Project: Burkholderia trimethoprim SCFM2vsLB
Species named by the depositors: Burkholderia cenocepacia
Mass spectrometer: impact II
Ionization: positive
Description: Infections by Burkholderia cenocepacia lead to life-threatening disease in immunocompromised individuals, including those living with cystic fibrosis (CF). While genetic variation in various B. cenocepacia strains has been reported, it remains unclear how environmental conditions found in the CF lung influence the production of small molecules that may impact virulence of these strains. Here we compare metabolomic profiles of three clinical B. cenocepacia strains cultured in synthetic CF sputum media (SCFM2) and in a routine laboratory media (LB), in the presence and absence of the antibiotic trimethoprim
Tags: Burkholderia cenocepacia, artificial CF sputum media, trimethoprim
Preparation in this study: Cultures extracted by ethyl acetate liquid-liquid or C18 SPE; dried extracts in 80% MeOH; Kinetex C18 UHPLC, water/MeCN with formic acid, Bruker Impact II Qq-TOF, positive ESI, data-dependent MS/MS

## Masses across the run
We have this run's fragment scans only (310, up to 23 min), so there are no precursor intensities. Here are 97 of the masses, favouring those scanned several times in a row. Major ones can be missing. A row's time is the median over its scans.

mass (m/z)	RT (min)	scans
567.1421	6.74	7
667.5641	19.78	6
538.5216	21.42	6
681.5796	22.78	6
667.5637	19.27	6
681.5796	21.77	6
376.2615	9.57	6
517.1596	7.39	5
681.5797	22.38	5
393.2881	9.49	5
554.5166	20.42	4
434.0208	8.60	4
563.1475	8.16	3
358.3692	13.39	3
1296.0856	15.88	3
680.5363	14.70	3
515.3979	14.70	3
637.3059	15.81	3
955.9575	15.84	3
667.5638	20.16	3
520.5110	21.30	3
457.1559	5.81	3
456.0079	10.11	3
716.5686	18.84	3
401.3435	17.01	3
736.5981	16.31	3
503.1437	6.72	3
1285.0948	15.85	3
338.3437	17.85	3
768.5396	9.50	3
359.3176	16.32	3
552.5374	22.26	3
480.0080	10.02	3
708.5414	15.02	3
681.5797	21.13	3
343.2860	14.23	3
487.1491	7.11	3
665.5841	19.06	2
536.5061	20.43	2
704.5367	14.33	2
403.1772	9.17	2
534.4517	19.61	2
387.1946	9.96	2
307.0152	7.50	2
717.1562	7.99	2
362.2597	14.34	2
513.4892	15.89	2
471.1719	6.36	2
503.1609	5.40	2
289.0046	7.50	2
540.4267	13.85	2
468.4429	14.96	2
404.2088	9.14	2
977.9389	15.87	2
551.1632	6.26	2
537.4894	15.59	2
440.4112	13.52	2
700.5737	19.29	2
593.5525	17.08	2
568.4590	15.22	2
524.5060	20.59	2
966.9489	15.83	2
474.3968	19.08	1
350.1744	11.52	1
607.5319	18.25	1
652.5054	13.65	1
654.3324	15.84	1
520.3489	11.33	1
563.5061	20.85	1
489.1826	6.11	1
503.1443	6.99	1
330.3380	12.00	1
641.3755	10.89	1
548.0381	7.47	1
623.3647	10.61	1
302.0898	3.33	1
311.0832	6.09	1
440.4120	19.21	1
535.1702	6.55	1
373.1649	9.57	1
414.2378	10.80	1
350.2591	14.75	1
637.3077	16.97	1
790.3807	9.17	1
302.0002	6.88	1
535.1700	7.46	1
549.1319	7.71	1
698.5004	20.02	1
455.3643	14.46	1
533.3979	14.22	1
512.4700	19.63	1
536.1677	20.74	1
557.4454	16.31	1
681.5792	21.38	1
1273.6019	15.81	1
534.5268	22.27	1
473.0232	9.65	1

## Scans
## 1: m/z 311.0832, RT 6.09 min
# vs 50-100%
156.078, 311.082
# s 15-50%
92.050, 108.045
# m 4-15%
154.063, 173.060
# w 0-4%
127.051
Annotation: [M+H]+, C12H14N4O4S, COc1cc(NS(=O)(=O)c2ccc(N)cc2)nc(OC)n1, Sulfadimethoxine [level 2].
Peaks:
  m/z 92.050 C6H6N+ (*c1ccc(N)cc1)
  m/z 108.045 C6H6NO+
  m/z 127.051 C5H7N2O2+
  m/z 154.063 C6H8N3O2+ (*Nc1cc(OC)nc(OC)n1)
  m/z 156.078 C6H10N3O2+ (*Nc1cc(OC)nc(OC)n1)
  m/z 311.082 C12H15N4O4S+ (precursor)

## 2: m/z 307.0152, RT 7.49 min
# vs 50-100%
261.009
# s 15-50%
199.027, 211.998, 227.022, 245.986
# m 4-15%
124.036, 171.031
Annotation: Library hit: CSc1c(O)c(SC)c(SC)c(O)c1CC(=O)O; C11H14O4S3; [M+H]+.
Peaks:
  m/z 171.031 C8H11S2+
  m/z 199.027 C9H11OS2+
  m/z 261.009 C10H13O2S3+

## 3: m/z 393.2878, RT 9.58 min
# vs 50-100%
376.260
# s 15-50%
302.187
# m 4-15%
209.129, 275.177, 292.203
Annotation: Tentatively CC(C)(C)C(=O)Nc1cc(NC(=O)C(C)(C)C)cc(NC(=O)C(C)(C)C)c1 (C21H33N3O3, [M+NH4]+). (p = 0.65). Class: Benzene and substituted derivatives.
Peaks:
  m/z 209.129 C11H17N2O2+
  m/z 275.177 C16H23N2O2+
  m/z 292.203 C16H26N3O2+
  m/z 376.260 C21H34N3O3+
Chance of each structure for C21H33N3O3 [M+NH4]+:
  0.65 CC(C)(C)C(=O)Nc1cc(NC(=O)C(C)(C)C)cc(NC(=O)C(C)(C)C)c1
  0.05 N-[3,5-bis(2-methylbutanoylamino)phenyl]-2-methylbutanamide, CCC(C)C(=O)Nc1cc(NC(=O)C(C)CC)cc(NC(=O)C(C)CC)c1
  0.30 other

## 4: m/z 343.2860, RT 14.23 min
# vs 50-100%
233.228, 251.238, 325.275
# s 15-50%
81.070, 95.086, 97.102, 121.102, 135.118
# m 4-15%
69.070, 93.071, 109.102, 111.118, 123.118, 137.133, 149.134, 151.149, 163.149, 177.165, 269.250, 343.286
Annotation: Lipid MG 17:1 (C20H38O4, [M+H]+); chains and positions are not fixed. (p = 0.96).
Peaks:
  m/z 69.070 C5H9+
  m/z 81.070 C6H9+
  m/z 93.071 C7H9+
  m/z 95.086 C7H11+
  m/z 97.102 C7H13+
  m/z 109.102 C8H13+
  m/z 111.118 C8H15+
  m/z 121.102 C9H13+
  m/z 123.118 C9H15+
  m/z 135.118 C10H15+
  m/z 137.133 C10H17+
  m/z 149.134 C11H17+
  m/z 151.149 C11H19+
  m/z 163.149 C12H19+
  m/z 177.165 C13H21+
  m/z 233.228 C17H29+
  m/z 251.238 C17H31O+
  m/z 269.250 C17H33O2+
  m/z 325.275 C20H37O3+
  m/z 343.286 C20H39O4+ (precursor)

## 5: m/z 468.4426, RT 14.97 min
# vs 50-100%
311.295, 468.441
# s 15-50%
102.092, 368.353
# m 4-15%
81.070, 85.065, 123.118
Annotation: [M+H]+ of C29H57NO3; probably CCCCCCCCCCCCCCCCCC(=O)OCCN1C(C)(C)CC(O)CC1(C)C or a near isomer. (p = 0.71).
Peaks:
  m/z 81.070 C6H9+
  m/z 85.065 C5H9O+
  m/z 102.092 C5H12NO+
  m/z 123.118 C9H15+
  m/z 311.295 C20H39O2+
  m/z 368.353 C23H46NO2+
  m/z 468.441 C29H58NO3+ (precursor)

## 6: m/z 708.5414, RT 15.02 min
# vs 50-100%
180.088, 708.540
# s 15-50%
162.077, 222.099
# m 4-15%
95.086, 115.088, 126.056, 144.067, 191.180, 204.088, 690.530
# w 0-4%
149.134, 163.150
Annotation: [M+H]+, C41H73NO8, OC1(CO)C(O)C(O)C(N)C1OCC(O)C(O)C(O)CCC(C)C1CCC2(C)C1CCC1(C)C2CCC2C3(C)CCCC(C)(C)C3CCC21C, Bacteriohopanetetrol carbapseudopentose ether [level 2].
Peaks:
  m/z 95.086 C7H11+
  m/z 126.056 C6H8NO2+
  m/z 144.067 C6H10NO3+
  m/z 149.134 C11H17+
  m/z 162.077 C6H12NO4+ (*C1C(N)C(O)C(O)C1(O)CO)
  m/z 163.150 C12H19+
  m/z 180.088 C6H14NO5+ (*OC1C(N)C(O)C(O)C1(O)CO)
  m/z 191.180 C14H23+
  m/z 204.088 C8H14NO5+
  m/z 222.099 C8H16NO6+ (*C(O)COC1C(N)C(O)C(O)C1(O)CO)
  m/z 690.530 C41H72NO7+
  m/z 708.540 C41H74NO8+ (precursor)

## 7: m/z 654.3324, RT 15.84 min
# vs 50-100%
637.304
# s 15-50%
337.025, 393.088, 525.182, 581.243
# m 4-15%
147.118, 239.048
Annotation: Tentatively CC(C)(C)c1ccc(OP2(=O)OCC3(CO2)COP(=O)(Oc2ccc(C(C)(C)C)cc2C(C)(C)C)OC3)c(C(C)(C)C)c1 (C33H50O8P2, [M+NH4]+). (p = 0.66).
Peaks:
  m/z 147.118 C11H15+
  m/z 393.088 C15H23O8P2+
  m/z 525.182 C25H35O8P2+
  m/z 581.243 C29H43O8P2+
  m/z 637.304 C33H51O8P2+
Chance of each structure for C33H50O8P2 [M+NH4]+:
  0.66 CC(C)(C)c1ccc(OP2(=O)OCC3(CO2)COP(=O)(Oc2ccc(C(C)(C)C)cc2C(C)(C)C)OC3)c(C(C)(C)C)c1
  0.34 other

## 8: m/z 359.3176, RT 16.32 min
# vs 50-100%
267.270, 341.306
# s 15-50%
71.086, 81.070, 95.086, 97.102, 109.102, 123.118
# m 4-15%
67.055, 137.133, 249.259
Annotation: Probably MG 18:0, C21H42O4, as [M+H]+. (p = 0.73).
Peaks:
  m/z 67.055 C5H7+
  m/z 71.086 C5H11+
  m/z 81.070 C6H9+
  m/z 95.086 C7H11+
  m/z 97.102 C7H13+
  m/z 109.102 C8H13+
  m/z 123.118 C9H15+
  m/z 137.133 C10H17+
  m/z 249.259 C18H33+
  m/z 267.270 C18H35O+
  m/z 341.306 C21H41O3+

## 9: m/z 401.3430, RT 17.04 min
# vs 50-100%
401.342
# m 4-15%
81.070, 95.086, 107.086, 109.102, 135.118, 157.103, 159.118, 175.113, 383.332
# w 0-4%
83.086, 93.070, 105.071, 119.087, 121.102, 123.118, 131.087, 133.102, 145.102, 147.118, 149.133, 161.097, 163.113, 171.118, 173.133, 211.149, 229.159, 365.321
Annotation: 7-Oxocholesterol, C27H44O2, [M+H]+, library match (level 2). SMILES CC(C)CCCC(C)C1CCC2C3C(=O)C=C4CC(O)CCC4(C)C3CCC12C Ambiguous: Calcidiol (C=C1CCC(O)CC1=CC=C1CCCC2(C)C1CCC2C(C)CCCC(C)(C)O) fits too.
Peaks:
  m/z 81.070 C6H9+
  m/z 83.086 C6H11+
  m/z 93.070 C7H9+
  m/z 95.086 C7H11+
  m/z 105.071 C8H9+
  m/z 107.086 C8H11+
  m/z 109.102 C8H13+
  m/z 119.087 C9H11+
  m/z 121.102 C9H13+
  m/z 123.118 C9H15+
  m/z 131.087 C10H11+
  m/z 133.102 C10H13+
  m/z 135.118 C10H15+
  m/z 145.102 C11H13+
  m/z 147.118 C11H15+
  m/z 149.133 C11H17+
  m/z 157.103 C12H13+
  m/z 159.118 C12H15+
  m/z 161.097 C11H13O+
  m/z 163.113 C11H15O+
  m/z 171.118 C13H15+
  m/z 173.133 C13H17+
  m/z 175.113 C12H15O+
  m/z 211.149 C16H19+
  m/z 229.159 C16H21O+
  m/z 365.321 C27H41+
  m/z 383.332 C27H43O+
  m/z 401.342 C27H45O2+ (precursor)

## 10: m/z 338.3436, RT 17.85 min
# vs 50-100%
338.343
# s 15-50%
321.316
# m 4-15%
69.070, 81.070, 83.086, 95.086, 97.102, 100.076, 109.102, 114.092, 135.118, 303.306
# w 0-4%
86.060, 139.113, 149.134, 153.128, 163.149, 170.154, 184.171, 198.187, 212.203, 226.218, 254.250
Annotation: Tentative: FA 22:1 amide (C22H43NO, [M+H]+).
Peaks:
  m/z 69.070 C5H9+
  m/z 81.070 C6H9+
  m/z 83.086 C6H11+
  m/z 95.086 C7H11+
  m/z 97.102 C7H13+
  m/z 100.076 C5H10NO+
  m/z 109.102 C8H13+
  m/z 114.092 C6H12NO+
  m/z 135.118 C10H15+
  m/z 149.134 C11H17+
  m/z 303.306 C22H39+
  m/z 321.316 C22H41O+
  m/z 338.343 C22H44NO+ (precursor)

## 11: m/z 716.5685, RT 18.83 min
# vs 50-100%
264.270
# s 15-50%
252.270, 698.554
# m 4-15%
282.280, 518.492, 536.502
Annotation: HexCer 34:1;O3, C40H77NO9, [M+H]+ (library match).
Peaks:
  m/z 252.270 C17H34N+
  m/z 264.270 C18H34N+
  m/z 282.280 C18H36NO+
  m/z 518.492 C34H64NO2+
  m/z 536.502 C34H66NO3+

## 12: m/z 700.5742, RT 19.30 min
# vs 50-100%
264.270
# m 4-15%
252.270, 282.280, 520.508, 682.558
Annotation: hexosylceramide; HexCer 18:1;O2/16:0; C40H77NO8; [M+H]+.
Peaks:
  m/z 252.270 C17H34N+
  m/z 264.270 C18H34N+
  m/z 282.280 C18H36NO+
  m/z 520.508 C34H66NO2+

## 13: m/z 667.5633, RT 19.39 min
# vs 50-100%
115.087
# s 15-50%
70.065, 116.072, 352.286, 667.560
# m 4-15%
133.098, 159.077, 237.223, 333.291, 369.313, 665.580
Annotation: Likely formula C39H74N2O6 ([M+H]+, ion C39H75N2O6+). (p = 0.87).
Peaks:
  m/z 70.065 C4H8N+
  m/z 115.087 C5H11N2O+
  m/z 116.072 C5H10NO2+
  m/z 133.098 C5H13N2O2+
  m/z 159.077 C6H11N2O3+
  m/z 237.223 C16H29O+
  m/z 333.291 C21H37N2O+
  m/z 352.286 C21H38NO3+
  m/z 369.313 C21H41N2O3+
  m/z 667.560 C39H75N2O6+ (precursor)
Chance of each structure for C39H74N2O6 [M+H]+:
  0.11 CCCCCCC=CCCCCCCCC(O)CC(=O)OC(CCCCCCCCCCCCC)CC(=O)NC(CCCN)C(=O)O (in silico)
  0.89 other

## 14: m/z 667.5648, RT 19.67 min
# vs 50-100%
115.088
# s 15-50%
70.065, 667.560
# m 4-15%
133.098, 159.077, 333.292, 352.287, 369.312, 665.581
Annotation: Likely formula C39H74N2O6 ([M+H]+, ion C39H75N2O6+). (p = 0.85). Class: Carboxylic acids and derivatives.
Peaks:
  m/z 70.065 C4H8N+
  m/z 115.088 C5H11N2O+
  m/z 133.098 C5H13N2O2+
  m/z 159.077 C6H11N2O3+
  m/z 333.292 C21H37N2O+
  m/z 352.287 C21H38NO3+
  m/z 369.312 C21H41N2O3+
  m/z 667.560 C39H75N2O6+ (precursor)
Chance of each structure for C39H74N2O6 [M+H]+:
  0.11 CCCCCCC=CCCCCCCCC(O)CC(=O)OC(CCCCCCCCCCCCC)CC(=O)NC(CCCN)C(=O)O (in silico)
  0.89 other

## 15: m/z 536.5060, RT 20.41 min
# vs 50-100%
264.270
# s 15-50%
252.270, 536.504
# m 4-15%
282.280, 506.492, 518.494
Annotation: Lipid: Cer 18:1;O2/16:1 (C34H65NO3, [M+H]+). Double-bond positions are not determined.
Peaks:
  m/z 252.270 C17H34N+
  m/z 264.270 C18H34N+
  m/z 282.280 C18H36NO+
  m/z 506.492 C33H64NO2+
  m/z 518.494 C34H64NO2+
  m/z 536.504 C34H66NO3+ (precursor)

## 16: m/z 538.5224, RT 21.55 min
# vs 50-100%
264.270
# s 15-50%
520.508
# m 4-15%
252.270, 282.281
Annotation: C34H67NO3, seen as [M+H]+: Cer 18:1;O2/16:0.
Peaks:
  m/z 252.270 C17H34N+
  m/z 264.270 C18H34N+
  m/z 282.281 C18H36NO+
  m/z 520.508 C34H66NO2+

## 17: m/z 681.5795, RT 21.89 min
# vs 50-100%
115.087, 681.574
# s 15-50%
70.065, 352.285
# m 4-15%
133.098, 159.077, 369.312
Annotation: [M+H]+ of C40H76N2O6; a weak lead is CCCCCCCCCCCCCC(CC(=O)NC(CCCN)C(=O)O)OC(=O)CC(O)CCCCCCCC1CC1CCCCCC or something close to it. (p = 0.52).
Peaks:
  m/z 70.065 C4H8N+
  m/z 115.087 C5H11N2O+
  m/z 133.098 C5H13N2O2+
  m/z 159.077 C6H11N2O3+
  m/z 352.285 C21H38NO3+
  m/z 369.312 C21H41N2O3+
  m/z 681.574 C40H77N2O6+ (precursor)

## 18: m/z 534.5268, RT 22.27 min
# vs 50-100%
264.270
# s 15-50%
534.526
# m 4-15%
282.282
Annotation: A weak lead: Cer 35:1;O2, C35H69NO3, [M+H-H2O]+. (p = 0.59).
Peaks:
  m/z 264.270 C18H34N+
  m/z 282.282 C18H36NO+
  m/z 534.526 C35H68NO2+ (precursor)

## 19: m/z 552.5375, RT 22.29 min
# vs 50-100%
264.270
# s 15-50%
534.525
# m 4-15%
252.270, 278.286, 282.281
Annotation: Comes out with scan 18, and together they fit one molecule, C35H69NO3, as [M+H-H2O]+ there and [M+H]+ here. Fragments are those of a ceramide. Mass fits Cer 18:1;O2/17:0, C35H69NO3, as [M+H]+. Double-bond positions are not determined.
Peaks:
  m/z 252.270 C17H34N+
  m/z 264.270 C18H34N+
  m/z 278.286 C19H36N+
  m/z 282.281 C18H36NO+
  m/z 534.525 C35H68NO2+

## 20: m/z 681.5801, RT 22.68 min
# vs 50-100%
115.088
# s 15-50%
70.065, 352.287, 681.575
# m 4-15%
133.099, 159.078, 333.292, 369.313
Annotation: [M+H]+ of C40H76N2O6; a weak lead is CCCCCCCCCCCCCC(CC(=O)NC(CCCN)C(=O)O)OC(=O)CC(O)CCCCCCCC1CC1CCCCCC or something close to it. (p = 0.52).
Peaks:
  m/z 70.065 C4H8N+
  m/z 115.088 C5H11N2O+
  m/z 133.099 C5H13N2O2+
  m/z 159.078 C6H11N2O3+
  m/z 333.292 C21H37N2O+
  m/z 352.287 C21H38NO3+
  m/z 369.313 C21H41N2O3+
  m/z 681.575 C40H77N2O6+ (precursor)

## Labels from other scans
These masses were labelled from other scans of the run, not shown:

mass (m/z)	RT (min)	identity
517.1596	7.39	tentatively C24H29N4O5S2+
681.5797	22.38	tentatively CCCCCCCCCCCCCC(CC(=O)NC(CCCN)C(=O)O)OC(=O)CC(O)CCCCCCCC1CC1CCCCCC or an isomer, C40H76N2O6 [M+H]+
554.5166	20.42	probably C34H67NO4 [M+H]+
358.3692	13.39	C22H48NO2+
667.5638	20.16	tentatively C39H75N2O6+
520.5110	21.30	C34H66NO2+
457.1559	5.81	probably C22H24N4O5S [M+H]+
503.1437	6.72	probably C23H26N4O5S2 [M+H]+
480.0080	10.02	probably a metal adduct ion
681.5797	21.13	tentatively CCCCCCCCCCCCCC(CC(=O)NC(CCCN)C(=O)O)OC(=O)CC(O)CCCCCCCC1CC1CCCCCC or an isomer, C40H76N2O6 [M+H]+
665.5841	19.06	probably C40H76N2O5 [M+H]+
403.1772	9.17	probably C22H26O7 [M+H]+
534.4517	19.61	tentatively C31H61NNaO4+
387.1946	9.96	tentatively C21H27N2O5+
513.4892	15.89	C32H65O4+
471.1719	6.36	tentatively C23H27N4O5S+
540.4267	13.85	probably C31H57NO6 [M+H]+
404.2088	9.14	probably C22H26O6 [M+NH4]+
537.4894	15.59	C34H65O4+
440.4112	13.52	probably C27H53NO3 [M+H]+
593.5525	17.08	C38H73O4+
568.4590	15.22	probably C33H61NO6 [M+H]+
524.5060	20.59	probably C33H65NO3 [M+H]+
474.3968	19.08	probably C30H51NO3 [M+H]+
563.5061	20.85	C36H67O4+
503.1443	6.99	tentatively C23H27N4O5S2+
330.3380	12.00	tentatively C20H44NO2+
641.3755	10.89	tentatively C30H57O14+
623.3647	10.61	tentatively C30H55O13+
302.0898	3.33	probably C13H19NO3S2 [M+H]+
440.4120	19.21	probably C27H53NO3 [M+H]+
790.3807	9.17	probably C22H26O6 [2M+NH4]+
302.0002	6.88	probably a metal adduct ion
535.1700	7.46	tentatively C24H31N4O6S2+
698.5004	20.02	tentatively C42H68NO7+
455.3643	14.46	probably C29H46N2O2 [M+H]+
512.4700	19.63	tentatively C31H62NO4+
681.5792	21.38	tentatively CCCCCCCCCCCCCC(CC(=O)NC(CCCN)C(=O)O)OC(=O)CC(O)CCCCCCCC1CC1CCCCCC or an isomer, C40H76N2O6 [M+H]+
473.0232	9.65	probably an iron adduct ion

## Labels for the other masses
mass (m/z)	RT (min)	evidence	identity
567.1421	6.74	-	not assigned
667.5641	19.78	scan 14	probably C39H74N2O6 [M+H]+
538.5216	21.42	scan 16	putatively Cer 18:1;O2/16:0, C34H67NO3 [M+H]+
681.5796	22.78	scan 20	tentatively CCCCCCCCCCCCCC(CC(=O)NC(CCCN)C(=O)O)OC(=O)CC(O)CCCCCCCC1CC1CCCCCC or an isomer, C40H76N2O6 [M+H]+
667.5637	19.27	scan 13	probably C39H74N2O6 [M+H]+
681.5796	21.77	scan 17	tentatively CCCCCCCCCCCCCC(CC(=O)NC(CCCN)C(=O)O)OC(=O)CC(O)CCCCCCCC1CC1CCCCCC or an isomer, C40H76N2O6 [M+H]+
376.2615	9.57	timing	probably [M+H]+ of the molecule that gives 393.2881 (C21H33N3O3), usually a lab contaminant
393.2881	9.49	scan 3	tentatively CC(C)(C)C(=O)Nc1cc(NC(=O)C(C)(C)C)cc(NC(=O)C(C)(C)C)c1, C21H33N3O3 [M+NH4]+, usually a lab contaminant
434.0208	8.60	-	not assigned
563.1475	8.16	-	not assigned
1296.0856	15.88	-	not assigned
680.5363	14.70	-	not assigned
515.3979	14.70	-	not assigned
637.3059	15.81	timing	probably [M+H]+ of the molecule that gives 654.3324 (C33H50O8P2), usually a lab contaminant
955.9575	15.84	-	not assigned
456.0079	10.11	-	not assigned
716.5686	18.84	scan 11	putatively HexCer 34:1;O3, C40H77NO9 [M+H]+
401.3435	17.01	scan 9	putatively 7-Oxocholesterol or an isomer, C27H44O2 [M+H]+
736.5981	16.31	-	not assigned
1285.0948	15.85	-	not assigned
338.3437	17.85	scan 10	tentatively FA 22:1 amide or an isomer, C22H43NO [M+H]+, usually a lab contaminant
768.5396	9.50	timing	probably [2M+NH4]+ of the molecule that gives 393.2881 (C21H33N3O3), usually a lab contaminant
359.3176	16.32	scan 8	likely MG 18:0, C21H42O4 [M+H]+
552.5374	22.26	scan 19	Cer 18:1;O2/17:0, C35H69NO3 [M+H]+
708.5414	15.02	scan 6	putatively Bacteriohopanetetrol carbapseudopentose ether, C41H73NO8 [M+H]+
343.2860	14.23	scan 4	MG 17:1, C20H38O4 [M+H]+
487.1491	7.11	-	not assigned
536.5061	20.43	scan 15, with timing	Cer 18:1;O2/16:1, C34H65NO3 [M+H]+, though it may just be [M+H-H2O]+ of the molecule that gives 554.5166 (C34H67NO4)
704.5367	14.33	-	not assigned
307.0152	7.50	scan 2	putatively CSc1c(O)c(SC)c(SC)c(O)c1CC(=O)O, C11H14O4S3 [M+H]+
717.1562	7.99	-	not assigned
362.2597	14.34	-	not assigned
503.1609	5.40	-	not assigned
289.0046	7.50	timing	probably [M+H-H2O]+ of the molecule that gives 307.0152 (putatively CSc1c(O)c(SC)c(SC)c(O)c1CC(=O)O)
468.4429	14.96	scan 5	likely CCCCCCCCCCCCCCCCCC(=O)OCCN1C(C)(C)CC(O)CC1(C)C or an isomer, C29H57NO3 [M+H]+, usually a lab contaminant
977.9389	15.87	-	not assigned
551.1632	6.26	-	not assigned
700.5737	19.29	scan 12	HexCer 18:1;O2/16:0, C40H77NO8 [M+H]+
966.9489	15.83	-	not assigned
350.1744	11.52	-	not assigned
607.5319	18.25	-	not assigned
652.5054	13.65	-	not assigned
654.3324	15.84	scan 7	tentatively CC(C)(C)c1ccc(OP2(=O)OCC3(CO2)COP(=O)(Oc2ccc(C(C)(C)C)cc2C(C)(C)C)OC3)c(C(C)(C)C)c1, C33H50O8P2 [M+NH4]+, usually a lab contaminant
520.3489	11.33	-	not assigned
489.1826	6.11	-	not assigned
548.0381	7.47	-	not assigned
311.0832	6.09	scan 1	putatively Sulfadimethoxine, C12H14N4O4S [M+H]+, often an added standard
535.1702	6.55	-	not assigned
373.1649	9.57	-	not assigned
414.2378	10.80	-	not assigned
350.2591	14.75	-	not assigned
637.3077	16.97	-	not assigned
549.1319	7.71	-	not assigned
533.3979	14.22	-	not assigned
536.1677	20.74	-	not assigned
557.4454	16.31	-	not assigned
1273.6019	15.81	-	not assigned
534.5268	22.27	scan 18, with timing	probably [M+H-H2O]+ of the molecule that gives 552.5374 (Cer 18:1;O2/17:0)

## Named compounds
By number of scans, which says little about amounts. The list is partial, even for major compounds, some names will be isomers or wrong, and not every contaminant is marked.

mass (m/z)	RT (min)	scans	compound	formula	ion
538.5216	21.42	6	putatively Cer 18:1;O2/16:0	C34H67NO3	[M+H]+
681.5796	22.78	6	tentatively CCCCCCCCCCCCCC(CC(=O)NC(CCCN)C(=O)O)OC(=O)CC(O)CCCCCCCC1CC1CCCCCC or an isomer	C40H76N2O6	[M+H]+
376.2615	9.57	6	tentatively CC(C)(C)C(=O)Nc1cc(NC(=O)C(C)(C)C)cc(NC(=O)C(C)(C)C)c1, usually a lab contaminant	C21H33N3O3	probably [M+H]+
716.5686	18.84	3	putatively HexCer 34:1;O3	C40H77NO9	[M+H]+
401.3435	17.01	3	putatively 7-Oxocholesterol or an isomer	C27H44O2	[M+H]+
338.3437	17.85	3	tentatively FA 22:1 amide or an isomer, usually a lab contaminant	C22H43NO	[M+H]+
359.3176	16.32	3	likely MG 18:0	C21H42O4	[M+H]+
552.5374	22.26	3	Cer 18:1;O2/17:0	C35H69NO3	[M+H]+
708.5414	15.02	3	putatively Bacteriohopanetetrol carbapseudopentose ether	C41H73NO8	[M+H]+
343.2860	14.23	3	MG 17:1	C20H38O4	[M+H]+
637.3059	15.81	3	tentatively CC(C)(C)c1ccc(OP2(=O)OCC3(CO2)COP(=O)(Oc2ccc(C(C)(C)C)cc2C(C)(C)C)OC3)c(C(C)(C)C)c1, usually a lab contaminant	C33H50O8P2	probably [M+H]+
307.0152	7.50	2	putatively CSc1c(O)c(SC)c(SC)c(O)c1CC(=O)O	C11H14O4S3	[M+H]+
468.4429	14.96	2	likely CCCCCCCCCCCCCCCCCC(=O)OCCN1C(C)(C)CC(O)CC1(C)C or an isomer, usually a lab contaminant	C29H57NO3	[M+H]+
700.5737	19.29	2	HexCer 18:1;O2/16:0	C40H77NO8	[M+H]+
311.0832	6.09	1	putatively Sulfadimethoxine, often an added standard	C12H14N4O4S	[M+H]+